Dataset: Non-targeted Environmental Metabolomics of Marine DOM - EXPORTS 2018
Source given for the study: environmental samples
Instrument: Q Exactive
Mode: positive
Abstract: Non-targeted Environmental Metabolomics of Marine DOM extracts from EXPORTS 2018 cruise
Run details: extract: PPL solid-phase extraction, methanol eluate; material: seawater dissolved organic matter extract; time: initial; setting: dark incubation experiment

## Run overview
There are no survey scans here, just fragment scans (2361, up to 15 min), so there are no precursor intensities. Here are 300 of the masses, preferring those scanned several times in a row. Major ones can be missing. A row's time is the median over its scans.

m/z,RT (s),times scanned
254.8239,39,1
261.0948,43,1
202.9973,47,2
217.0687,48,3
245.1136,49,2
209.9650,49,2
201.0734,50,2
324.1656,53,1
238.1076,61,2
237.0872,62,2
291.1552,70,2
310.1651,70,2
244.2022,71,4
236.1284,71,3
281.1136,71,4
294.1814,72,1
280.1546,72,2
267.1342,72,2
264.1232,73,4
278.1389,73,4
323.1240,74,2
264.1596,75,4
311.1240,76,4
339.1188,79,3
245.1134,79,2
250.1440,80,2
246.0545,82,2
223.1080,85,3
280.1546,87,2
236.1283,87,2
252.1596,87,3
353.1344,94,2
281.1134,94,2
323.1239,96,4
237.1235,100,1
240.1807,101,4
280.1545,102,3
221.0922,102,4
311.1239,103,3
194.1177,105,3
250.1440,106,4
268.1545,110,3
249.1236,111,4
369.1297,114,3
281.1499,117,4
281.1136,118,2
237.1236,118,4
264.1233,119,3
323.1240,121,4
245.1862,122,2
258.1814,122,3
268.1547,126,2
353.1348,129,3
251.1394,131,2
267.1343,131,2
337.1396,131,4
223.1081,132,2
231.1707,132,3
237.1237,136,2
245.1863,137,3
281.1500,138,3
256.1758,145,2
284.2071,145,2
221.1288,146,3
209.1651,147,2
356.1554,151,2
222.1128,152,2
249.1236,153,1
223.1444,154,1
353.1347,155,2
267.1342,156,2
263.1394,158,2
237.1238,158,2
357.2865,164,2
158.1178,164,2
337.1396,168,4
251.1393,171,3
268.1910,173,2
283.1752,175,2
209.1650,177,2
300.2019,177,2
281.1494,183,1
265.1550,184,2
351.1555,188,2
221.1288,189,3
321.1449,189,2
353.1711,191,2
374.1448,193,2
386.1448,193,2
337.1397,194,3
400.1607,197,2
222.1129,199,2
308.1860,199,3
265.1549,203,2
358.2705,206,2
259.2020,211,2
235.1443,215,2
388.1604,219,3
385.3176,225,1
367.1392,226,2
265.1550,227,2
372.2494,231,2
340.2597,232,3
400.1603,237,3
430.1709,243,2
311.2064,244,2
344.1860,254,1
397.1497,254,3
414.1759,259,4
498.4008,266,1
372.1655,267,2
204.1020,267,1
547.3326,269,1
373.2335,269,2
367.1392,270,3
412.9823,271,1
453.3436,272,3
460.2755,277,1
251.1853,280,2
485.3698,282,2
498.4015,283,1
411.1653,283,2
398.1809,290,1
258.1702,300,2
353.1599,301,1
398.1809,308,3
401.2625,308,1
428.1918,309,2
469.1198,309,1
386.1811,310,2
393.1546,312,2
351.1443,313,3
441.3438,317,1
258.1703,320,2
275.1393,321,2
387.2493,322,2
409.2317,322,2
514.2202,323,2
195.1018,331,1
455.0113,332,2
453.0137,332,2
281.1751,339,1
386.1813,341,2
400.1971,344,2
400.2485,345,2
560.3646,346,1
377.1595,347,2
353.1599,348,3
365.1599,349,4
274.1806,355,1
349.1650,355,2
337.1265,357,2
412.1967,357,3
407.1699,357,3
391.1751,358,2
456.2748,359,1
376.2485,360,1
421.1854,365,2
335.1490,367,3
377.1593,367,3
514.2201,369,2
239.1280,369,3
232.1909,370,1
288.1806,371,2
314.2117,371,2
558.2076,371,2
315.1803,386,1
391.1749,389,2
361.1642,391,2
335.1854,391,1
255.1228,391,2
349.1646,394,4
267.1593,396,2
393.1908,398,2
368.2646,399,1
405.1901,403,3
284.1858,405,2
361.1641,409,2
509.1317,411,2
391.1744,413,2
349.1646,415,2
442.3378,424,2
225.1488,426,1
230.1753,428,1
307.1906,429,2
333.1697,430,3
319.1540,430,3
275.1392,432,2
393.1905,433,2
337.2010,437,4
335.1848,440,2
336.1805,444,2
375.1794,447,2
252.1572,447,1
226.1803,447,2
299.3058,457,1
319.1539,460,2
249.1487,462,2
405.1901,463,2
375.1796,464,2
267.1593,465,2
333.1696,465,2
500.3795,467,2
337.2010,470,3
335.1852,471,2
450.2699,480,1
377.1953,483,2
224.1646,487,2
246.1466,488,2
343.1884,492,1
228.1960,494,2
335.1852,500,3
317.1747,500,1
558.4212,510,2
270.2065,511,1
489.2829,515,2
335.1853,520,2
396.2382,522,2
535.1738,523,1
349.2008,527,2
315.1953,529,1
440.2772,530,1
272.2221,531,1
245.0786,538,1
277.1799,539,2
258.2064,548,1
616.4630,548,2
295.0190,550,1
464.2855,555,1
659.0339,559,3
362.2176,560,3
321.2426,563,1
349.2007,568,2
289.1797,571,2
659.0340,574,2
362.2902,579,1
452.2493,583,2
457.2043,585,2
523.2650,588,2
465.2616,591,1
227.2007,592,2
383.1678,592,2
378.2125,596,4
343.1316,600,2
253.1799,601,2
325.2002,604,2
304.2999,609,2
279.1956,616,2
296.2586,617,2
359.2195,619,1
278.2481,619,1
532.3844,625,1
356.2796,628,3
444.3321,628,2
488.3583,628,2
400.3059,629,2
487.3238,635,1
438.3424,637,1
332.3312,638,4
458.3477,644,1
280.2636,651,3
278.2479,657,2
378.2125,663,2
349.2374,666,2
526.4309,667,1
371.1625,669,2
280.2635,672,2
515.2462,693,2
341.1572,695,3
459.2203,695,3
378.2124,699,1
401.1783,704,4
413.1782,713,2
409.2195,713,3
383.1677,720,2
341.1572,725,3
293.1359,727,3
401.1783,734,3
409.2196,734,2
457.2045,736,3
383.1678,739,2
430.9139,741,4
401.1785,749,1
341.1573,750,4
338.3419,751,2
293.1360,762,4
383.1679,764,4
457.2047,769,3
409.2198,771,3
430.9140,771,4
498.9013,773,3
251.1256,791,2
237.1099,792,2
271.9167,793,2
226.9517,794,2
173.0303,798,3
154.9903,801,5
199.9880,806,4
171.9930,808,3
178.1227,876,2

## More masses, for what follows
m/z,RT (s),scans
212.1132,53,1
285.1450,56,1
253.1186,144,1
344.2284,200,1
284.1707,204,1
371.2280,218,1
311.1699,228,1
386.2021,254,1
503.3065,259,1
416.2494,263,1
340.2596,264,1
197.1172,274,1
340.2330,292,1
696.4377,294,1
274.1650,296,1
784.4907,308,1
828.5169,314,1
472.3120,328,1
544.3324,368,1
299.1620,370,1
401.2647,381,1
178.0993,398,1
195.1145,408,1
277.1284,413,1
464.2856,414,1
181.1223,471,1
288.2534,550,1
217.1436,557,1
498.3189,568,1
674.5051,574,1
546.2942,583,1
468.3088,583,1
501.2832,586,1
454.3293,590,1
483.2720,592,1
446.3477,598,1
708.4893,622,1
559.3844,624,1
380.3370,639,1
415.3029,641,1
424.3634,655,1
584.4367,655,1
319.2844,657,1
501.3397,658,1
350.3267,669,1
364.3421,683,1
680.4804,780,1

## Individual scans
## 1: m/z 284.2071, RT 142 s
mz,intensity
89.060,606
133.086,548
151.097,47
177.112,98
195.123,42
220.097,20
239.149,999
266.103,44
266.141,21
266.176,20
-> Tentatively 3,6,9,12,15-Pentaoxaheptadecan-1-ol, CCOCCOCCOCCOCCOCCO (C12H26O6, [M+NH4]+). Likely class: Organooxygen compounds.
Assigned peaks: m/z 89.060 C4H9O2+ | m/z 133.086 C6H13O3+ | m/z 151.097 C6H15O4+ | m/z 195.123 C8H19O5+ (loss of C4H11NO) | m/z 239.149 C10H23O6+ (loss of C2H7N)
Possible structures for C12H26O6 [M+NH4]+ (probability): 3,6,9,12,15-Pentaoxaheptadecan-1-ol, CCOCCOCCOCCOCCOCCO, p=54% | none of these, p=46%

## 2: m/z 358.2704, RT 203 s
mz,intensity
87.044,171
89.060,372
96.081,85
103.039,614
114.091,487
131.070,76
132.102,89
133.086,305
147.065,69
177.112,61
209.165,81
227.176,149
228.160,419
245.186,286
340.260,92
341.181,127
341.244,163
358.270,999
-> Tentatively 6-[6-(6-aminohexanoylamino)hexanoylamino]hexanoic acid, NCCCCCC(=O)NCCCCCC(=O)NCCCCCC(=O)O (C18H35N3O4, [M+H]+).
Assigned peaks: m/z 87.044 C4H7O2+ | m/z 96.081 C6H10N+ | m/z 103.039 C4H7O3+ | m/z 114.091 C6H12NO+ | m/z 131.070 C6H11O3+ | m/z 132.102 C6H14NO2+ | m/z 147.065 C6H11O4+ | m/z 209.165 C12H21N2O+ | m/z 227.176 C12H23N2O2+ | m/z 228.160 C12H22NO3+ | m/z 245.186 C12H25N2O3+ | m/z 340.260 C18H34N3O3+ (loss of H2O) | m/z 341.244 C18H33N2O4+ (loss of NH3) | m/z 358.270 precursor
Possible structures for C18H35N3O4 [M+H]+ (probability): 6-[6-(6-aminohexanoylamino)hexanoylamino]hexanoic acid, NCCCCCC(=O)NCCCCCC(=O)NCCCCCC(=O)O, p=66% | none of these, p=34%

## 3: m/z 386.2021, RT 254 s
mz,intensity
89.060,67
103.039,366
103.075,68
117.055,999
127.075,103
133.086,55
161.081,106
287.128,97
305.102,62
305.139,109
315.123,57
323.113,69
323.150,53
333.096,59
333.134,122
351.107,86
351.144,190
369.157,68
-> Tentatively COC(=O)COCCOCCOCCOCCOCCOCC(=O)O or a related isomer (C15H28O10, [M+NH4]+).
Assigned peaks: m/z 89.060 C4H9O2+ | m/z 103.039 C4H7O3+ | m/z 103.075 C5H11O2+ | m/z 117.055 C5H9O3+ | m/z 127.075 C7H11O2+ | m/z 133.086 C6H13O3+ | m/z 161.081 C7H13O4+
Possible structures for C15H28O10 [M+NH4]+ (probability): COC(=O)COCCOCCOCCOCCOCCOCC(=O)O, p=25% | none of these, p=75%

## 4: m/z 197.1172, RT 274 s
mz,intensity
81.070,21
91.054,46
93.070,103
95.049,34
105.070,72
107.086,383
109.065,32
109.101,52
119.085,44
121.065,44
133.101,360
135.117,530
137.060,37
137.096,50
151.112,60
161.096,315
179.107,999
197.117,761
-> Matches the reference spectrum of Loliolide. Formula C11H16O3, ion [M+H]+, structure CC1(C)CC(O)CC2(C)OC(=O)C=C12. Regioisomers cannot be ruled out by MS2. Compound class: Benzofurans.
Assigned peaks: m/z 81.070 C6H9+ | m/z 91.054 C7H7+ | m/z 93.070 C7H9+ | m/z 95.049 C6H7O+ | m/z 105.070 C8H9+ (loss of C3H8O3) | m/z 107.086 C8H11+ (loss of C3H6O3) | m/z 109.065 C7H9O+ (loss of C4H8O2) | m/z 109.101 C8H13+ (loss of C3H4O3) | m/z 119.085 C9H11+ (loss of C2H6O3) | m/z 121.065 C8H9O+ (loss of C3H8O2) | m/z 133.101 C10H13+ (loss of CH2O2 + H2O) | m/z 135.117 C10H15+ (loss of CH2O3) | m/z 137.060 C8H9O2+ (loss of C3H8O) | m/z 137.096 C9H13O+ (loss of C2H4O2) | m/z 151.112 C10H15O+ (loss of CH2O2) | m/z 161.096 C11H13O+ (loss of 2 H2O) | m/z 179.107 C11H15O2+ (loss of H2O) | m/z 197.117 precursor

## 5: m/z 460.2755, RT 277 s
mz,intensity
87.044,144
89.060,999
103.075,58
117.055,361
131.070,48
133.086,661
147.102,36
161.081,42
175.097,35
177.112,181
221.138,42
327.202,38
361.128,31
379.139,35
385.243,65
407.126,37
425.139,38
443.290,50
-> Tentatively COC(=O)COCCOCCOCCOCCOCCOCCOCCOCCO (C19H38O11, [M+NH4]+). Likely class: Carboxylic acids and derivatives.
Assigned peaks: m/z 87.044 C4H7O2+ | m/z 89.060 C4H9O2+ | m/z 103.075 C5H11O2+ | m/z 117.055 C5H9O3+ | m/z 131.070 C6H11O3+ | m/z 133.086 C6H13O3+ | m/z 161.081 C7H13O4+ | m/z 177.112 C8H17O4+ | m/z 221.138 C10H21O5+ | m/z 385.243 C17H37O9+ (loss of C2H5NO2)
Possible structures for C19H38O11 [M+NH4]+ (probability): COC(=O)COCCOCCOCCOCCOCCOCCOCCOCCO, p=69% | O=C(O)CCOCCOCCOCCOCCOCCOCCOCCOCCO, p=5% | none of these, p=26%

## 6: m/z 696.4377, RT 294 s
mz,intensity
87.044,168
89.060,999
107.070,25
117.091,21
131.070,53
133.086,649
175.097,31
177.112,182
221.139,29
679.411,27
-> [M+NH4]+ of C30H62O16, probably HO-PEG15-OH, OCCOCCOCCOCCOCCOCCOCCOCCOCCOCCOCCOCCOCCOCCOCCO. Likely class: Organooxygen compounds.
Assigned peaks: m/z 87.044 C4H7O2+ | m/z 89.060 C4H9O2+ (*CCOCCO) | m/z 131.070 C6H11O3+ | m/z 133.086 C6H13O3+ (*CCOCCOCCO) | m/z 177.112 C8H17O4+ (*CCOCCOCCOCCO)
Possible structures for C30H62O16 [M+NH4]+ (probability): HO-PEG15-OH, OCCOCCOCCOCCOCCOCCOCCOCCOCCOCCOCCOCCOCCOCCOCCO, p=89% | none of these, p=11%

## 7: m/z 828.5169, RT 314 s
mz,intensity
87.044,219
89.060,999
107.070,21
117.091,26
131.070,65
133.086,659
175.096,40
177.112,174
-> [M+NH4]+ of C36H74O19, probably OCCOCCOCCOCCOCCOCCOCCOCCOCCOCCOCCOCCOCCOCCOCCOCCOCCOCCO. Likely class: Organooxygen compounds.
Assigned peaks: m/z 87.044 C4H7O2+ | m/z 89.060 C4H9O2+ (*CCOCCO) | m/z 131.070 C6H11O3+ | m/z 133.086 C6H13O3+ (*CCOCCOCCO) | m/z 175.096 C8H15O4+ | m/z 177.112 C8H17O4+ (*CCOCCOCCOCCO)
Possible structures for C36H74O19 [M+NH4]+ (probability): OCCOCCOCCOCCOCCOCCOCCOCCOCCOCCOCCOCCOCCOCCOCCOCCOCCOCCO, p=70% | none of these, p=30%

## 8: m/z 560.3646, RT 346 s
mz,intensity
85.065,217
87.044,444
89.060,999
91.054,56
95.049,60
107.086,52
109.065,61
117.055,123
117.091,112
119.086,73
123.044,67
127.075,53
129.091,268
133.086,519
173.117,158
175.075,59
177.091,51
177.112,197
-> Tentatively C=CCOCCOCCOCCOCCOCCOCCOCCOCCOCCOCCOCCO (C25H50O12, [M+NH4]+). Likely class: Organooxygen compounds.
Assigned peaks: m/z 85.065 C5H9O+ | m/z 87.044 C4H7O2+ | m/z 89.060 C4H9O2+ | m/z 91.054 C7H7+ | m/z 95.049 C6H7O+ | m/z 107.086 C8H11+ | m/z 109.065 C7H9O+ | m/z 117.055 C5H9O3+ | m/z 117.091 C6H13O2+ | m/z 119.086 C9H11+ | m/z 123.044 C7H7O2+ | m/z 127.075 C7H11O2+ | m/z 129.091 C7H13O2+ | m/z 133.086 C6H13O3+ | m/z 173.117 C9H17O3+ | m/z 175.075 C11H11O2+ | m/z 177.091 C11H13O2+ | m/z 177.112 C8H17O4+
Possible structures for C25H50O12 [M+NH4]+ (probability): C=CCOCCOCCOCCOCCOCCOCCOCCOCCOCCOCCOCCO, p=59% | none of these, p=41%

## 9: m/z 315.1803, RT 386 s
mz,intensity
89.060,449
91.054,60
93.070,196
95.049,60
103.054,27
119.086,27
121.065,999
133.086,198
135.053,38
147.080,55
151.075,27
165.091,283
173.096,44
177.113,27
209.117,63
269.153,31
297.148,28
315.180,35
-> Tentatively 2-[2-[2-[2-(2-phenoxyethoxy)ethoxy]ethoxy]ethoxy]ethanol, OCCOCCOCCOCCOCCOc1ccccc1 (C16H26O6, [M+H]+). Likely class: Phenol ethers.
Assigned peaks: m/z 89.060 C4H9O2+ | m/z 91.054 C7H7+ | m/z 93.070 C7H9+ | m/z 95.049 C6H7O+ | m/z 121.065 C8H9O+ | m/z 133.086 C6H13O3+ | m/z 147.080 C10H11O+ | m/z 165.091 C10H13O2+ | m/z 173.096 C12H13O+ | m/z 209.117 C12H17O3+ | m/z 315.180 precursor
Possible structures for C16H26O6 [M+H]+ (probability): 2-[2-[2-[2-(2-phenoxyethoxy)ethoxy]ethoxy]ethoxy]ethanol, OCCOCCOCCOCCOCCOc1ccccc1, p=63% | none of these, p=37%

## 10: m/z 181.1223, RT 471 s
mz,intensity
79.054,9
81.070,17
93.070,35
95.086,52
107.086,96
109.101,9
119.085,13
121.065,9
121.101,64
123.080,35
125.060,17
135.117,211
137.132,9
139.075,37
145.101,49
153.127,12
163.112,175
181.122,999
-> Dihydroactinidiolide, C11H16O2, [M+H]+, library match (level 2). SMILES CC1(C)CCCC2(C)OC(=O)C=C12. Belongs to Organoheterocyclic compounds / Benzofurans.
Assigned peaks: m/z 81.070 C6H9+ | m/z 93.070 C7H9+ (loss of C4H8O2) | m/z 95.086 C7H11+ (loss of C4H6O2) | m/z 107.086 C8H11+ (loss of C3H6O2) | m/z 109.101 C8H13+ (loss of C3H4O2) | m/z 119.085 C9H11+ (loss of C2H6O2) | m/z 121.101 C9H13+ (loss of C2H4O2) | m/z 125.060 C7H9O2+ (loss of C4H8) | m/z 135.117 C10H15+ (loss of CH2O2) | m/z 137.132 C10H17+ (loss of CO2) | m/z 139.075 C8H11O2+ (loss of C3H6) | m/z 145.101 C11H13+ (loss of 2 H2O) | m/z 153.127 C10H17O+ (loss of CO) | m/z 163.112 C11H15O+ (loss of H2O) | m/z 181.122 precursor

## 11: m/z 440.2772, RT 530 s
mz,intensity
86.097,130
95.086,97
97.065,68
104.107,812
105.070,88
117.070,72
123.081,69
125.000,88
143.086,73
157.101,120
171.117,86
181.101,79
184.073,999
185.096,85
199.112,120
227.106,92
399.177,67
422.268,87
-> LPC 12:0, C20H42NO7P, [M+H]+; lysophosphatidylcholine by its class-specific fragments. Branching and the place of the chain on the backbone are not determined.
Assigned peaks: m/z 86.097 C5H12N+ | m/z 95.086 C7H11+ | m/z 97.065 C6H9O+ | m/z 104.107 C5H14NO+ | m/z 105.070 C8H9+ | m/z 117.070 C9H9+ | m/z 125.000 C2H6O4P+ | m/z 143.086 C11H11+ | m/z 157.101 C12H13+ | m/z 171.117 C13H15+ | m/z 181.101 C14H13+ | m/z 184.073 C5H15NO4P+ | m/z 185.096 C13H13O+ | m/z 199.112 C14H15O+ | m/z 227.106 C15H15O2+ | m/z 422.268 C20H41NO6P+ (loss of H2O)

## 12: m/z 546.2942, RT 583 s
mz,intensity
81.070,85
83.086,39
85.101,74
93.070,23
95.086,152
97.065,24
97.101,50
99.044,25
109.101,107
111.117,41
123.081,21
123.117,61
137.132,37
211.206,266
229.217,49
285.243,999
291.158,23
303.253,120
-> A weak lead: SQMG 14:0, C23H44O11S, [M+NH4]+.
Assigned peaks: m/z 81.070 C6H9+ | m/z 85.101 C6H13+ | m/z 95.086 C7H11+ | m/z 97.101 C7H13+ | m/z 109.101 C8H13+ | m/z 111.117 C8H15+ | m/z 123.117 C9H15+ | m/z 211.206 C14H27O+ | m/z 229.217 C14H29O2+ | m/z 285.243 C17H33O3+ | m/z 303.253 C17H35O4+

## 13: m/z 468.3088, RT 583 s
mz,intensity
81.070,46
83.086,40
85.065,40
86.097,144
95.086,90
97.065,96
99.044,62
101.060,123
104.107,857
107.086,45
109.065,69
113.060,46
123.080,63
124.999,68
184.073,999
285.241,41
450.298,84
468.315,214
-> Lipid: LPC 14:0 (C22H46NO7P, [M+H]+). Branching and the place of the chain on the backbone are not determined.
Assigned peaks: m/z 81.070 C6H9+ | m/z 83.086 C6H11+ | m/z 86.097 C5H12N+ | m/z 95.086 C7H11+ | m/z 97.065 C6H9O+ | m/z 99.044 C5H7O2+ | m/z 101.060 C5H9O2+ | m/z 104.107 C5H14NO+ | m/z 107.086 C8H11+ | m/z 109.065 C7H9O+ | m/z 113.060 C6H9O2+ | m/z 124.999 C2H6O4P+ | m/z 184.073 C5H15NO4P+ | m/z 450.298 C22H45NO6P+ (loss of H2O)

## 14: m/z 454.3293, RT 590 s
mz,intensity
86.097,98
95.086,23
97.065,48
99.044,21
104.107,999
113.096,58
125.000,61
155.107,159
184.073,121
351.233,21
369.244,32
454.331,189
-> Probably LPC O-14:0, C22H48NO6P, as [M+H]+.
Assigned peaks: m/z 86.097 C5H12N+ | m/z 97.065 C6H9O+ | m/z 104.107 C5H14NO+ | m/z 113.096 C7H13O+ | m/z 125.000 C2H6O4P+ | m/z 155.107 C9H15O2+ | m/z 184.073 C5H15NO4P+ | m/z 454.331 precursor

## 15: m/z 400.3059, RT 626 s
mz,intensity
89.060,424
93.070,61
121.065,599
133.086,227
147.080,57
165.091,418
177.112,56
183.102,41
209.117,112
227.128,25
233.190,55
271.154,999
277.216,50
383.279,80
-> [M+NH4]+ of C22H38O5, probably Triton X-45(n=4), CC(C)(C)CC(C)(C)c1ccc(OCCOCCOCCOCCO)cc1. Likely class: Benzene and substituted derivatives.
Assigned peaks: m/z 93.070 C7H9+ | m/z 121.065 C8H9O+ | m/z 147.080 C10H11O+ | m/z 165.091 C10H13O2+ | m/z 183.102 C10H15O3+ | m/z 209.117 C12H17O3+ | m/z 271.154 C14H23O5+ (*c1ccc(OCCOCCOCCOCCO)cc1) | m/z 383.279 C22H39O5+ (loss of NH3)
Possible structures for C22H38O5 [M+NH4]+ (probability): Triton X-45(n=4), CC(C)(C)CC(C)(C)c1ccc(OCCOCCOCCOCCO)cc1, p=79% | none of these, p=21%

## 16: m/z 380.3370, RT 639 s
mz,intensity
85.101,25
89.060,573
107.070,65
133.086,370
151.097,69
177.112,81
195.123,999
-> Tentatively 3,6,9,12-Tetraoxatetracosan-1-ol, CCCCCCCCCCCCOCCOCCOCCOCCO or a related isomer (C20H42O5, [M+NH4]+). Likely class: Organooxygen compounds.
Assigned peaks: m/z 107.070 C4H11O3+ | m/z 151.097 C6H15O4+ | m/z 195.123 C8H19O5+

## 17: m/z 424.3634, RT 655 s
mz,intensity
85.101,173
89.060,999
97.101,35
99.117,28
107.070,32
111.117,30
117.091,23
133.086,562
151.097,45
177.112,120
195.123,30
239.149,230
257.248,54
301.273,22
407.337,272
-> Likely Laureth-5, CCCCCCCCCCCCOCCOCCOCCOCCOCCO or a close isomer (C22H46O6, [M+NH4]+). Likely class: Organooxygen compounds.
Assigned peaks: m/z 85.101 C6H13+ | m/z 151.097 C6H15O4+ | m/z 239.149 C10H23O6+ | m/z 407.337 C22H47O6+ (loss of NH3)

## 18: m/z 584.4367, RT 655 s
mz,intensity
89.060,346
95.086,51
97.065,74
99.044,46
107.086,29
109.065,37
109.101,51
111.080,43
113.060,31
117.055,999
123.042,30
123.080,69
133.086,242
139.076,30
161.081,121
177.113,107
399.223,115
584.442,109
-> Tentatively CCCCCCCCCCCCOCCOCCOCCOCCOCCOCCOCCOCC(=O)OC or a related isomer (C29H58O10, [M+NH4]+). Likely class: Carboxylic acids and derivatives.
Assigned peaks: m/z 89.060 C4H9O2+ | m/z 95.086 C7H11+ | m/z 97.065 C6H9O+ | m/z 99.044 C5H7O2+ | m/z 109.101 C8H13+ | m/z 111.080 C7H11O+ | m/z 117.055 C5H9O3+ | m/z 133.086 C6H13O3+ | m/z 161.081 C7H13O4+ | m/z 177.113 C8H17O4+ | m/z 399.223 C17H35O10+ | m/z 584.442 precursor

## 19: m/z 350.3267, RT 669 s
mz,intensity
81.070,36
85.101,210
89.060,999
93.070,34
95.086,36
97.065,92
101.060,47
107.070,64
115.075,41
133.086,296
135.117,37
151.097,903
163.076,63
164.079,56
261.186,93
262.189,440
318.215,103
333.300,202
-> Tentatively 2-[2-(2-tridecoxyethoxy)ethoxy]ethanol, CCCCCCCCCCCCCOCCOCCOCCO or a related isomer (C19H40O4, [M+NH4]+). Likely class: Organooxygen compounds.
Assigned peaks: m/z 85.101 C6H13+ | m/z 97.065 C6H9O+ | m/z 101.060 C5H9O2+ | m/z 107.070 C4H11O3+ | m/z 115.075 C6H11O2+ | m/z 151.097 C6H15O4+ | m/z 333.300 C19H41O4+ (loss of NH3)
Possible structures for C19H40O4 [M+NH4]+ (probability): 2-[2-(2-tridecoxyethoxy)ethoxy]ethanol, CCCCCCCCCCCCCOCCOCCOCCO, p=43% | 2-[2-[2-(11-methyldodecoxy)ethoxy]ethoxy]ethanol, CC(C)CCCCCCCCCCOCCOCCOCCO, p=3% | none of these, p=54%

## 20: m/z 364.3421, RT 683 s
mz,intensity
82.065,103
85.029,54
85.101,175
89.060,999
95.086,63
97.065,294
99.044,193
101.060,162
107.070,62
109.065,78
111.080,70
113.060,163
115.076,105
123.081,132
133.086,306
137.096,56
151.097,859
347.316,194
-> Tentatively 2-[2-(2-tetradecoxyethoxy)ethoxy]ethanol, CCCCCCCCCCCCCCOCCOCCOCCO or a related isomer (C20H42O4, [M+NH4]+). Likely class: Organooxygen compounds.
Assigned peaks: m/z 85.029 C4H5O2+ | m/z 85.101 C6H13+ | m/z 95.086 C7H11+ | m/z 97.065 C6H9O+ | m/z 99.044 C5H7O2+ | m/z 101.060 C5H9O2+ | m/z 107.070 C4H11O3+ | m/z 109.065 C7H9O+ | m/z 111.080 C7H11O+ | m/z 113.060 C6H9O2+ | m/z 115.076 C6H11O2+ | m/z 137.096 C9H13O+ | m/z 151.097 C6H15O4+ | m/z 347.316 C20H43O4+ (loss of NH3)

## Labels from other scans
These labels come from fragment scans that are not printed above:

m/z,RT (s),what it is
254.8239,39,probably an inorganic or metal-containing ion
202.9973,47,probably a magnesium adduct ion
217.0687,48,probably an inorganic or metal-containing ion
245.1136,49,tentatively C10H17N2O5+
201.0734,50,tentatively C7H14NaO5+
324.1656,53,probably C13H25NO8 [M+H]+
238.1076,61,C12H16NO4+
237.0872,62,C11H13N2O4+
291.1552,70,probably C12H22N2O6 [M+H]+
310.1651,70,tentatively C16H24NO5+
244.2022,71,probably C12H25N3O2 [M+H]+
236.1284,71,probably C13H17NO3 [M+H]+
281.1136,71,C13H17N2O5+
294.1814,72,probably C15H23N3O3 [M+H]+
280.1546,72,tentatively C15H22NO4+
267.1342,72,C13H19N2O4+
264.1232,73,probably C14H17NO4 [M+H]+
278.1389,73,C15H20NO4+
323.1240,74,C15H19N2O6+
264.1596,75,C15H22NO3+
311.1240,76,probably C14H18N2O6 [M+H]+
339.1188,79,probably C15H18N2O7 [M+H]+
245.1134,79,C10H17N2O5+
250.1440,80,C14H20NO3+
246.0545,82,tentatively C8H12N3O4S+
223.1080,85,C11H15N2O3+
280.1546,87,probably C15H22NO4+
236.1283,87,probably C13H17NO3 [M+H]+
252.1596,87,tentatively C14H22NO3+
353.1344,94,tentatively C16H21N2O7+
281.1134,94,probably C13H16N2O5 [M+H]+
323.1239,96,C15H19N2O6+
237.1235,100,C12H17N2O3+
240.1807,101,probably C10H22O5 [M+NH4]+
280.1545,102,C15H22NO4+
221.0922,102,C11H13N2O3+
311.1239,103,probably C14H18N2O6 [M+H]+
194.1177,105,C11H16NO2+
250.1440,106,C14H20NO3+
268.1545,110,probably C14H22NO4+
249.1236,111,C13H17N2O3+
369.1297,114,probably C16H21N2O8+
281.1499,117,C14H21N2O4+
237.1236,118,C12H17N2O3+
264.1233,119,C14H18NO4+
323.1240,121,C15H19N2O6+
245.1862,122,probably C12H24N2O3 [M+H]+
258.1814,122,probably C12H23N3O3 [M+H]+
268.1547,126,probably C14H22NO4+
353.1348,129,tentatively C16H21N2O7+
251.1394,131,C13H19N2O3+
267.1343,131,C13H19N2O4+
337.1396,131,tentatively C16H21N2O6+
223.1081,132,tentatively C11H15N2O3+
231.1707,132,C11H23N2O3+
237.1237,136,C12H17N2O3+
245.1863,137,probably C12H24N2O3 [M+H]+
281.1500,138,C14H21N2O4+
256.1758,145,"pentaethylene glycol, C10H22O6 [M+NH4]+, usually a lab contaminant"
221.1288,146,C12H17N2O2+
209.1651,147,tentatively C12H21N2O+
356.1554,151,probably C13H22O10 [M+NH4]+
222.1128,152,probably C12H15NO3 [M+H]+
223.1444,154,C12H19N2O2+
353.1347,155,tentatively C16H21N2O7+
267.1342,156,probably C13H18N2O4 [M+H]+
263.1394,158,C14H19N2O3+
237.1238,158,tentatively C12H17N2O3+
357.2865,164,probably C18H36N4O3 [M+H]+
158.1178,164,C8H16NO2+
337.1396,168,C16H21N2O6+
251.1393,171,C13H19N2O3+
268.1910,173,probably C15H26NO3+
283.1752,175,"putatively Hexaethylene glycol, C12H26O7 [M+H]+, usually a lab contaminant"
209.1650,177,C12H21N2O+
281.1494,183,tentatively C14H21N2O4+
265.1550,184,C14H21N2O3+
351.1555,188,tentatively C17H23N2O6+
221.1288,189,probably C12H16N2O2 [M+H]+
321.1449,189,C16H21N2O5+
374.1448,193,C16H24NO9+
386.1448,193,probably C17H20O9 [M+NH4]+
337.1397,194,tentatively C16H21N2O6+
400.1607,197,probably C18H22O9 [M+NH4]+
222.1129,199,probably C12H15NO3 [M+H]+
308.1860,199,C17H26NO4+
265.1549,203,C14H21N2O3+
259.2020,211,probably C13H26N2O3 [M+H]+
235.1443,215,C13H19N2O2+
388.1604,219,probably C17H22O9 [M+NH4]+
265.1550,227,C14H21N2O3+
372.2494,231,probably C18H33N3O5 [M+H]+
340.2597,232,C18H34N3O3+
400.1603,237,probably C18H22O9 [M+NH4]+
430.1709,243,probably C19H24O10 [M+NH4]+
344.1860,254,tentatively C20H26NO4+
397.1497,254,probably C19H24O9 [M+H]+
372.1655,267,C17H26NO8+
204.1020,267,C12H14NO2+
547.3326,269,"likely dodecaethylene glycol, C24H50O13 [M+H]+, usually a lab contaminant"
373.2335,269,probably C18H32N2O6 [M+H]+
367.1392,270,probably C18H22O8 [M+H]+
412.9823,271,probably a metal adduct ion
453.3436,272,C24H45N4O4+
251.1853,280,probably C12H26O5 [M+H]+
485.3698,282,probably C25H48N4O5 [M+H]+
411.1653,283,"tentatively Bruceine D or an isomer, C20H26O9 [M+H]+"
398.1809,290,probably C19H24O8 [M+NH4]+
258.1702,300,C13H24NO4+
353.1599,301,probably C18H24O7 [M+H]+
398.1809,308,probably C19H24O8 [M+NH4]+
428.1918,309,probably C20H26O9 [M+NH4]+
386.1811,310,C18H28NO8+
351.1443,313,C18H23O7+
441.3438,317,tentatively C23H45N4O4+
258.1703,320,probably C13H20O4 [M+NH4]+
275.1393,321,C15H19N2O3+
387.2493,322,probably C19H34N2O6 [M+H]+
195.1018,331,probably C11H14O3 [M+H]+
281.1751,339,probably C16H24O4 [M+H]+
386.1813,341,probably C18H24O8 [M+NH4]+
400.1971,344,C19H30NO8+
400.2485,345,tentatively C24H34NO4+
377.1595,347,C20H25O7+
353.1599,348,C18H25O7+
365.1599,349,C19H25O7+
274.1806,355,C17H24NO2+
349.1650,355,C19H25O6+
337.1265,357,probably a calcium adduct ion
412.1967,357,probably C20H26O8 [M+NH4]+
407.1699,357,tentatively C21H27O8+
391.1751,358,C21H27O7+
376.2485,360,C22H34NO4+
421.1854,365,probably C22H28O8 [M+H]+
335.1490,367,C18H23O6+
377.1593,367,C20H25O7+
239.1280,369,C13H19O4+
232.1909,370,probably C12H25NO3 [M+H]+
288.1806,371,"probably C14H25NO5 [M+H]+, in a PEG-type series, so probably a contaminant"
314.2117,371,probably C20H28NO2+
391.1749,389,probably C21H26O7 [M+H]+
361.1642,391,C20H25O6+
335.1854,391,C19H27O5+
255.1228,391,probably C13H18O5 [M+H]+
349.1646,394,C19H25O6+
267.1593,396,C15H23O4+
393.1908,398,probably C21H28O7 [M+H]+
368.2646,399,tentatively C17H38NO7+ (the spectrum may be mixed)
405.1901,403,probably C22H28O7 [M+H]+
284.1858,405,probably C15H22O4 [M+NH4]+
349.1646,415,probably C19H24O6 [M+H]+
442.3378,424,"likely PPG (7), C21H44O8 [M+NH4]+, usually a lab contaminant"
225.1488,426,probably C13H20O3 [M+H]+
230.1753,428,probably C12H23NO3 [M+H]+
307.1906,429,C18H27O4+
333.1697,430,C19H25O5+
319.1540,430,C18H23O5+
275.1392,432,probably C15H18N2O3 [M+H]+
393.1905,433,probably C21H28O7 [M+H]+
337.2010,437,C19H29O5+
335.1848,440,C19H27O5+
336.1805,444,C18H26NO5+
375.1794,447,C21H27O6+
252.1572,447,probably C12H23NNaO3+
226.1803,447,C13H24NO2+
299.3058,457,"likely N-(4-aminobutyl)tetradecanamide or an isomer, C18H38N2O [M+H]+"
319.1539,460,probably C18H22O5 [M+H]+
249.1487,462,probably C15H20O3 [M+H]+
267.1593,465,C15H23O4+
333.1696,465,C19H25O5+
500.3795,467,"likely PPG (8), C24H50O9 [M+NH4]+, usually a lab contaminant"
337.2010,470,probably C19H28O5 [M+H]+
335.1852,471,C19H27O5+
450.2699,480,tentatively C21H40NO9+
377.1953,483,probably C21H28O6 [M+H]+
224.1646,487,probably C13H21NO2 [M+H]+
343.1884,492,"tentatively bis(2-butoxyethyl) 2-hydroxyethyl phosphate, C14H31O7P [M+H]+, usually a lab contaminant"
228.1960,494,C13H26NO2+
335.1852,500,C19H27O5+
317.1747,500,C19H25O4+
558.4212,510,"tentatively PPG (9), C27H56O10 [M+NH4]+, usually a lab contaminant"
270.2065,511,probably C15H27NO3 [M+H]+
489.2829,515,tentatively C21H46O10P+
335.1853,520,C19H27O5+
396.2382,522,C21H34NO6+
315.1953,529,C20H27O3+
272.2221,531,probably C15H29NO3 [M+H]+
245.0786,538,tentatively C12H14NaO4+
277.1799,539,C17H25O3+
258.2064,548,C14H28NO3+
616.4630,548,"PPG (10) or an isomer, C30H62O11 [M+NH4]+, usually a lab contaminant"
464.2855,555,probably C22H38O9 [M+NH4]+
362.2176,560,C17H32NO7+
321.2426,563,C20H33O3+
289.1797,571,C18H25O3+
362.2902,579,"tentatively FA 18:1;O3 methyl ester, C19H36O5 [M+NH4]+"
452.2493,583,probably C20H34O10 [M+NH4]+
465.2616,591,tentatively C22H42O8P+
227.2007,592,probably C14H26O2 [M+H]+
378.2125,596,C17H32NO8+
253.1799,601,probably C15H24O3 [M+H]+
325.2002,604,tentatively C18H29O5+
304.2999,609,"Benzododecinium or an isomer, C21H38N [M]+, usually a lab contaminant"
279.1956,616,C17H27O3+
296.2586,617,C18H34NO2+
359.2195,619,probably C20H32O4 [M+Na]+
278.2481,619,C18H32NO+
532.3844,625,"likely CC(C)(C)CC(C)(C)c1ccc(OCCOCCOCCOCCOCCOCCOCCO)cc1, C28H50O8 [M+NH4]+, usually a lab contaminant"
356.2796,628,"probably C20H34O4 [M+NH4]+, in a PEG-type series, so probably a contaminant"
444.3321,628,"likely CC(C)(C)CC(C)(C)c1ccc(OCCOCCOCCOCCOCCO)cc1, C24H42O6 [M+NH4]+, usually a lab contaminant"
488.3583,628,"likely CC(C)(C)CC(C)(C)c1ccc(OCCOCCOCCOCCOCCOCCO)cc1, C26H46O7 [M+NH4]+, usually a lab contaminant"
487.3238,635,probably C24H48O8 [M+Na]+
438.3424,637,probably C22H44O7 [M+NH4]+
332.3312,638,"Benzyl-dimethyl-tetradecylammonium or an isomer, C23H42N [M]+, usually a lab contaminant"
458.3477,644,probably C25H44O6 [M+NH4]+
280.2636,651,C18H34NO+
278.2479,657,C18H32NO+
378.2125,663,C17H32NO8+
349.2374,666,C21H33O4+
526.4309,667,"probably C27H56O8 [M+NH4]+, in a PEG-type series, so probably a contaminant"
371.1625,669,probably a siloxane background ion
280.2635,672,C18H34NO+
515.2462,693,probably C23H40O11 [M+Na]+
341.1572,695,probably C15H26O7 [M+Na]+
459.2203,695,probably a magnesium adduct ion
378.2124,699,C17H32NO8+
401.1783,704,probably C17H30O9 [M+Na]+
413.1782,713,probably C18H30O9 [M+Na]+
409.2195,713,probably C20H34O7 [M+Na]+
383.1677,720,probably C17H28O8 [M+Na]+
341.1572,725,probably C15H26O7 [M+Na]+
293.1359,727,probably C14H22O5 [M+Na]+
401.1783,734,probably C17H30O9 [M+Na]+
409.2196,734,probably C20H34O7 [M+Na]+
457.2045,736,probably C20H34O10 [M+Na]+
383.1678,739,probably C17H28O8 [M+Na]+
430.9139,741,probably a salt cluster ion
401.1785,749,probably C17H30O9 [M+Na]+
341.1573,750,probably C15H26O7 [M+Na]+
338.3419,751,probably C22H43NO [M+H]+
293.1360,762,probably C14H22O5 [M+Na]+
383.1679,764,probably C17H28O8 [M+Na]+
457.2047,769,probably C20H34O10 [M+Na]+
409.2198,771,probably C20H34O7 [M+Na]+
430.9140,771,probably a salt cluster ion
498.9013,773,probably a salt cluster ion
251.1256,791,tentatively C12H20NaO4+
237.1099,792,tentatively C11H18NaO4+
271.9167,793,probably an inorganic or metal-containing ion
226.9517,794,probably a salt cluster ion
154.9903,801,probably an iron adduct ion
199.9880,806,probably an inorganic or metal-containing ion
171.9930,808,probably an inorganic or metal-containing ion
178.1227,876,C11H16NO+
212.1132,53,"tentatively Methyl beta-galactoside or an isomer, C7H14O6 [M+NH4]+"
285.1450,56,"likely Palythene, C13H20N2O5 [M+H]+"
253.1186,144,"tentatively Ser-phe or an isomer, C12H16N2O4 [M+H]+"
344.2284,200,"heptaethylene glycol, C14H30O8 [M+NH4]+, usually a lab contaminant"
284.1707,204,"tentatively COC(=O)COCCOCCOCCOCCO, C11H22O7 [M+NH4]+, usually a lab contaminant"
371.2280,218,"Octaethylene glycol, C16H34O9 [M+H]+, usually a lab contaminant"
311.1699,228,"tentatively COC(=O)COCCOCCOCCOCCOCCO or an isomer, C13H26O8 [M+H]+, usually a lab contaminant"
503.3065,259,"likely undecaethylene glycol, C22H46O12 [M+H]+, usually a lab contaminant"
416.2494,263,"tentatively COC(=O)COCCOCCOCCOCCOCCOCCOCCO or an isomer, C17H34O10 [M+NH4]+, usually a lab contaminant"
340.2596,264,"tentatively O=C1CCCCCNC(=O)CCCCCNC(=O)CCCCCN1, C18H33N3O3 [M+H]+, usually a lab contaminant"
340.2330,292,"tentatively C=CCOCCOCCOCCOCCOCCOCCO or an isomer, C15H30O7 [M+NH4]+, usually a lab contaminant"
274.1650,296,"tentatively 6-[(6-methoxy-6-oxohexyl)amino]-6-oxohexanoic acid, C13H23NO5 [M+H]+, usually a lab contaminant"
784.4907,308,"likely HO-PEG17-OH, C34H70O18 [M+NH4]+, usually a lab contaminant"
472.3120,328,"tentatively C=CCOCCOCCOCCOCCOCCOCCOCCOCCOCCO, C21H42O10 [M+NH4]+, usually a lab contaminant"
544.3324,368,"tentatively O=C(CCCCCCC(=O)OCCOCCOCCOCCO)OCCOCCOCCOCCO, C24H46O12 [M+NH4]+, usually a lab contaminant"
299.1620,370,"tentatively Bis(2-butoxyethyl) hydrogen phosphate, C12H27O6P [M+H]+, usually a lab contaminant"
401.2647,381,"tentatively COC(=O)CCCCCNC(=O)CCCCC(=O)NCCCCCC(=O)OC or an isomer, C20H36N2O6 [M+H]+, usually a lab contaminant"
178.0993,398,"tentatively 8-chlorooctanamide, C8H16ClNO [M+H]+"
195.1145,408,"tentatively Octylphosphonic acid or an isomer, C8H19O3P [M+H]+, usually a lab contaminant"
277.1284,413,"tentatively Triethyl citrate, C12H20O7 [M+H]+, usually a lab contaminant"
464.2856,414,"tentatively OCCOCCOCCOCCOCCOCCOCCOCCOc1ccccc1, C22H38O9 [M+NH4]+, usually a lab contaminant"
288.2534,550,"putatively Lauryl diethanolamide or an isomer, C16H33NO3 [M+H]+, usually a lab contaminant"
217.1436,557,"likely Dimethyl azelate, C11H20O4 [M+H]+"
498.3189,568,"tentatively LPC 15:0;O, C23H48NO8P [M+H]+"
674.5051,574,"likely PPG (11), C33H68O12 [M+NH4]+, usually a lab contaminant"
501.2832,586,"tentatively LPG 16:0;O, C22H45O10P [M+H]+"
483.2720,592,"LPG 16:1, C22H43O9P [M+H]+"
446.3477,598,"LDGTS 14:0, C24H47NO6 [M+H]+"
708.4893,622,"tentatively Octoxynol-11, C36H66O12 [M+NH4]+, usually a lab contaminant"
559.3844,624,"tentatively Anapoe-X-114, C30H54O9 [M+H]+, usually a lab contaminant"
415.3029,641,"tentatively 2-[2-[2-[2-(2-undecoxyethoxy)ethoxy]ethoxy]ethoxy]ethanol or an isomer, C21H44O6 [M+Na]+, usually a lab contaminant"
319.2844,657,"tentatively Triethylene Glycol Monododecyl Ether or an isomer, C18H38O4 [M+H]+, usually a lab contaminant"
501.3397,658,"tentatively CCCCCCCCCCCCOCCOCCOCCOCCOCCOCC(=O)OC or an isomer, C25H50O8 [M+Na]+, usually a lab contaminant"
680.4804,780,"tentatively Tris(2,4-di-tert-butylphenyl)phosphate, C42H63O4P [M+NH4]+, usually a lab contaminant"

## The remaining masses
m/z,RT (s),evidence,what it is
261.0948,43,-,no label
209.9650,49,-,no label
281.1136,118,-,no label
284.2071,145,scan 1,"tentatively 3,6,9,12,15-Pentaoxaheptadecan-1-ol, C12H26O6 [M+NH4]+, usually a lab contaminant"
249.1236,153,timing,probably [M+H-H2O]+ of the molecule that gives 267.1342 (C13H18N2O4)
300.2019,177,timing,"probably [M+NH4]+ of the molecule that gives 283.1752 (putatively Hexaethylene glycol), usually a lab contaminant"
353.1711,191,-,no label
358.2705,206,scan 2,"tentatively 6-[6-(6-aminohexanoylamino)hexanoylamino]hexanoic acid, C18H35N3O4 [M+H]+, usually a lab contaminant"
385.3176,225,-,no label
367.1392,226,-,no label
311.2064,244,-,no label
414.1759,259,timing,probably [M+NH4]+ of the molecule that gives 397.1497 (C19H24O9)
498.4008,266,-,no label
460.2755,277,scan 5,"tentatively COC(=O)COCCOCCOCCOCCOCCOCCOCCOCCO, C19H38O11 [M+NH4]+, usually a lab contaminant"
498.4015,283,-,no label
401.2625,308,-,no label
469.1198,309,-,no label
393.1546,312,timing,probably [M+H-H2O]+ of the molecule that gives 428.1918 (C20H26O9)
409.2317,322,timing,probably [M+Na]+ of the molecule that gives 387.2493 (C19H34N2O6)
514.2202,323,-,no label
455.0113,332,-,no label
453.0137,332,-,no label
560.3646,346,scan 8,"tentatively C=CCOCCOCCOCCOCCOCCOCCOCCOCCOCCOCCOCCO, C25H50O12 [M+NH4]+, usually a lab contaminant"
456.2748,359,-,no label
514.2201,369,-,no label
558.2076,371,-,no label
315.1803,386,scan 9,"tentatively 2-[2-[2-[2-(2-phenoxyethoxy)ethoxy]ethoxy]ethoxy]ethanol, C16H26O6 [M+H]+, usually a lab contaminant"
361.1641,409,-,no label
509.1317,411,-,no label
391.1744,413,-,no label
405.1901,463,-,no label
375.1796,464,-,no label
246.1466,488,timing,probably [M+Na]+ of the molecule that gives 224.1646 (C13H21NO2)
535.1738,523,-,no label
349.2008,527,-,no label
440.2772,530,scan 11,"LPC 12:0, C20H42NO7P [M+H]+"
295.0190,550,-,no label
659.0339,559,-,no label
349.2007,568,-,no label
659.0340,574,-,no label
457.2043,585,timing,probably [M+Na]+ of the molecule that gives 452.2493 (C20H34O10)
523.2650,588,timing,probably [M+Na]+ of the molecule that gives 501.2832 (tentatively LPG 16:0;O)
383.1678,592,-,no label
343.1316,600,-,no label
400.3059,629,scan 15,"likely Triton X-45(n=4), C22H38O5 [M+NH4]+, usually a lab contaminant"
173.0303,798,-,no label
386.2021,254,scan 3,"tentatively COC(=O)COCCOCCOCCOCCOCCOCC(=O)O or an isomer, C15H28O10 [M+NH4]+, usually a lab contaminant"
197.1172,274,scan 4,"putatively Loliolide, C11H16O3 [M+H]+"
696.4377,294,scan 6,"likely HO-PEG15-OH, C30H62O16 [M+NH4]+, usually a lab contaminant"
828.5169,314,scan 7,"likely OCCOCCOCCOCCOCCOCCOCCOCCOCCOCCOCCOCCOCCOCCOCCOCCOCCOCCO, C36H74O19 [M+NH4]+, usually a lab contaminant"
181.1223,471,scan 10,"putatively Dihydroactinidiolide, C11H16O2 [M+H]+"
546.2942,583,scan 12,"tentatively SQMG 14:0, C23H44O11S [M+NH4]+"
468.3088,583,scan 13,"LPC 14:0, C22H46NO7P [M+H]+"
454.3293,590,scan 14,"likely LPC O-14:0, C22H48NO6P [M+H]+"
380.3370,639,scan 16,"tentatively 3,6,9,12-Tetraoxatetracosan-1-ol or an isomer, C20H42O5 [M+NH4]+, usually a lab contaminant"
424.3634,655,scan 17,"likely Laureth-5 or an isomer, C22H46O6 [M+NH4]+, usually a lab contaminant"
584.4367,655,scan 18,"tentatively CCCCCCCCCCCCOCCOCCOCCOCCOCCOCCOCCOCC(=O)OC or an isomer, C29H58O10 [M+NH4]+, usually a lab contaminant"
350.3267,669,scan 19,"tentatively 2-[2-(2-tridecoxyethoxy)ethoxy]ethanol or an isomer, C19H40O4 [M+NH4]+, usually a lab contaminant"
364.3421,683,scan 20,"tentatively 2-[2-(2-tetradecoxyethoxy)ethoxy]ethanol or an isomer, C20H42O4 [M+NH4]+, usually a lab contaminant"

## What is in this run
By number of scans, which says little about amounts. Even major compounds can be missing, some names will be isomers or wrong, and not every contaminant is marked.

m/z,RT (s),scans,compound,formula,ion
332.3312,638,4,"Benzyl-dimethyl-tetradecylammonium or an isomer, usually a lab contaminant",C23H42N,[M]+
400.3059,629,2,"likely Triton X-45(n=4), usually a lab contaminant",C22H38O5,[M+NH4]+
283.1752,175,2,"putatively Hexaethylene glycol, usually a lab contaminant",C12H26O7,[M+H]+
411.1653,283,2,tentatively Bruceine D or an isomer,C20H26O9,[M+H]+
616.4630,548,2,"PPG (10) or an isomer, usually a lab contaminant",C30H62O11,[M+NH4]+
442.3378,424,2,"likely PPG (7), usually a lab contaminant",C21H44O8,[M+NH4]+
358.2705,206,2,"tentatively 6-[6-(6-aminohexanoylamino)hexanoylamino]hexanoic acid, usually a lab contaminant",C18H35N3O4,[M+H]+
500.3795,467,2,"likely PPG (8), usually a lab contaminant",C24H50O9,[M+NH4]+
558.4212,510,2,"tentatively PPG (9), usually a lab contaminant",C27H56O10,[M+NH4]+
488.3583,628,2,"likely CC(C)(C)CC(C)(C)c1ccc(OCCOCCOCCOCCOCCOCCO)cc1, usually a lab contaminant",C26H46O7,[M+NH4]+
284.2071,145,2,"tentatively 3,6,9,12,15-Pentaoxaheptadecan-1-ol, usually a lab contaminant",C12H26O6,[M+NH4]+
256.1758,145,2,"pentaethylene glycol, usually a lab contaminant",C10H22O6,[M+NH4]+
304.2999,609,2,"Benzododecinium or an isomer, usually a lab contaminant",C21H38N,[M]+
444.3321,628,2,"likely CC(C)(C)CC(C)(C)c1ccc(OCCOCCOCCOCCOCCO)cc1, usually a lab contaminant",C24H42O6,[M+NH4]+
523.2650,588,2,tentatively LPG 16:0;O,C22H45O10P,probably [M+Na]+
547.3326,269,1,"likely dodecaethylene glycol, usually a lab contaminant",C24H50O13,[M+H]+
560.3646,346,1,"tentatively C=CCOCCOCCOCCOCCOCCOCCOCCOCCOCCOCCOCCO, usually a lab contaminant",C25H50O12,[M+NH4]+
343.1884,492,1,"tentatively bis(2-butoxyethyl) 2-hydroxyethyl phosphate, usually a lab contaminant",C14H31O7P,[M+H]+
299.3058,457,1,likely N-(4-aminobutyl)tetradecanamide or an isomer,C18H38N2O,[M+H]+
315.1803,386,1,"tentatively 2-[2-[2-[2-(2-phenoxyethoxy)ethoxy]ethoxy]ethoxy]ethanol, usually a lab contaminant",C16H26O6,[M+H]+
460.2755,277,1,"tentatively COC(=O)COCCOCCOCCOCCOCCOCCOCCOCCO, usually a lab contaminant",C19H38O11,[M+NH4]+
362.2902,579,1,tentatively FA 18:1;O3 methyl ester,C19H36O5,[M+NH4]+
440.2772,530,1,LPC 12:0,C20H42NO7P,[M+H]+
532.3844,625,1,"likely CC(C)(C)CC(C)(C)c1ccc(OCCOCCOCCOCCOCCOCCOCCO)cc1, usually a lab contaminant",C28H50O8,[M+NH4]+
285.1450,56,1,likely Palythene,C13H20N2O5,[M+H]+
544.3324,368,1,"tentatively O=C(CCCCCCC(=O)OCCOCCOCCOCCO)OCCOCCOCCOCCO, usually a lab contaminant",C24H46O12,[M+NH4]+
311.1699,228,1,"tentatively COC(=O)COCCOCCOCCOCCOCCO or an isomer, usually a lab contaminant",C13H26O8,[M+H]+
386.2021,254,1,"tentatively COC(=O)COCCOCCOCCOCCOCCOCC(=O)O or an isomer, usually a lab contaminant",C15H28O10,[M+NH4]+
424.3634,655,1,"likely Laureth-5 or an isomer, usually a lab contaminant",C22H46O6,[M+NH4]+
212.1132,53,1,tentatively Methyl beta-galactoside or an isomer,C7H14O6,[M+NH4]+
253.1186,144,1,tentatively Ser-phe or an isomer,C12H16N2O4,[M+H]+
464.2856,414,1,"tentatively OCCOCCOCCOCCOCCOCCOCCOCCOc1ccccc1, usually a lab contaminant",C22H38O9,[M+NH4]+
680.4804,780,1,"tentatively Tris(2,4-di-tert-butylphenyl)phosphate, usually a lab contaminant",C42H63O4P,[M+NH4]+
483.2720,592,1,LPG 16:1,C22H43O9P,[M+H]+
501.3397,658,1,"tentatively CCCCCCCCCCCCOCCOCCOCCOCCOCCOCC(=O)OC or an isomer, usually a lab contaminant",C25H50O8,[M+Na]+
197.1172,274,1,putatively Loliolide,C11H16O3,[M+H]+
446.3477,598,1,LDGTS 14:0,C24H47NO6,[M+H]+
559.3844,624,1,"tentatively Anapoe-X-114, usually a lab contaminant",C30H54O9,[M+H]+
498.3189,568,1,tentatively LPC 15:0;O,C23H48NO8P,[M+H]+
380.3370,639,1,"tentatively 3,6,9,12-Tetraoxatetracosan-1-ol or an isomer, usually a lab contaminant",C20H42O5,[M+NH4]+
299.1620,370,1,"tentatively Bis(2-butoxyethyl) hydrogen phosphate, usually a lab contaminant",C12H27O6P,[M+H]+
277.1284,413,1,"tentatively Triethyl citrate, usually a lab contaminant",C12H20O7,[M+H]+
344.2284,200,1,"heptaethylene glycol, usually a lab contaminant",C14H30O8,[M+NH4]+
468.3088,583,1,LPC 14:0,C22H46NO7P,[M+H]+
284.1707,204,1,"tentatively COC(=O)COCCOCCOCCOCCO, usually a lab contaminant",C11H22O7,[M+NH4]+
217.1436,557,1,likely Dimethyl azelate,C11H20O4,[M+H]+
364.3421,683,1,"tentatively 2-[2-(2-tetradecoxyethoxy)ethoxy]ethanol or an isomer, usually a lab contaminant",C20H42O4,[M+NH4]+
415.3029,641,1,"tentatively 2-[2-[2-[2-(2-undecoxyethoxy)ethoxy]ethoxy]ethoxy]ethanol or an isomer, usually a lab contaminant",C21H44O6,[M+Na]+
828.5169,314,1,"likely OCCOCCOCCOCCOCCOCCOCCOCCOCCOCCOCCOCCOCCOCCOCCOCCOCCOCCO, usually a lab contaminant",C36H74O19,[M+NH4]+
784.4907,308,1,"likely HO-PEG17-OH, usually a lab contaminant",C34H70O18,[M+NH4]+
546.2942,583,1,tentatively SQMG 14:0,C23H44O11S,[M+NH4]+
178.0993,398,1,tentatively 8-chlorooctanamide,C8H16ClNO,[M+H]+
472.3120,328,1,"tentatively C=CCOCCOCCOCCOCCOCCOCCOCCOCCOCCO, usually a lab contaminant",C21H42O10,[M+NH4]+
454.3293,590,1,likely LPC O-14:0,C22H48NO6P,[M+H]+
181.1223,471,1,putatively Dihydroactinidiolide,C11H16O2,[M+H]+
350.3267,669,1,"tentatively 2-[2-(2-tridecoxyethoxy)ethoxy]ethanol or an isomer, usually a lab contaminant",C19H40O4,[M+NH4]+
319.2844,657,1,"tentatively Triethylene Glycol Monododecyl Ether or an isomer, usually a lab contaminant",C18H38O4,[M+H]+
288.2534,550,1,"putatively Lauryl diethanolamide or an isomer, usually a lab contaminant",C16H33NO3,[M+H]+
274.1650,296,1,"tentatively 6-[(6-methoxy-6-oxohexyl)amino]-6-oxohexanoic acid, usually a lab contaminant",C13H23NO5,[M+H]+
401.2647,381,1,"tentatively COC(=O)CCCCCNC(=O)CCCCC(=O)NCCCCCC(=O)OC or an isomer, usually a lab contaminant",C20H36N2O6,[M+H]+
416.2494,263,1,"tentatively COC(=O)COCCOCCOCCOCCOCCOCCOCCO or an isomer, usually a lab contaminant",C17H34O10,[M+NH4]+
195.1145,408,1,"tentatively Octylphosphonic acid or an isomer, usually a lab contaminant",C8H19O3P,[M+H]+
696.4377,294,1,"likely HO-PEG15-OH, usually a lab contaminant",C30H62O16,[M+NH4]+
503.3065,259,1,"likely undecaethylene glycol, usually a lab contaminant",C22H46O12,[M+H]+
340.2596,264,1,"tentatively O=C1CCCCCNC(=O)CCCCCNC(=O)CCCCCN1, usually a lab contaminant",C18H33N3O3,[M+H]+
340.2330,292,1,"tentatively C=CCOCCOCCOCCOCCOCCOCCO or an isomer, usually a lab contaminant",C15H30O7,[M+NH4]+
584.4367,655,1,"tentatively CCCCCCCCCCCCOCCOCCOCCOCCOCCOCCOCCOCC(=O)OC or an isomer, usually a lab contaminant",C29H58O10,[M+NH4]+
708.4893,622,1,"tentatively Octoxynol-11, usually a lab contaminant",C36H66O12,[M+NH4]+
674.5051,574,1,"likely PPG (11), usually a lab contaminant",C33H68O12,[M+NH4]+
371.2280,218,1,"Octaethylene glycol, usually a lab contaminant",C16H34O9,[M+H]+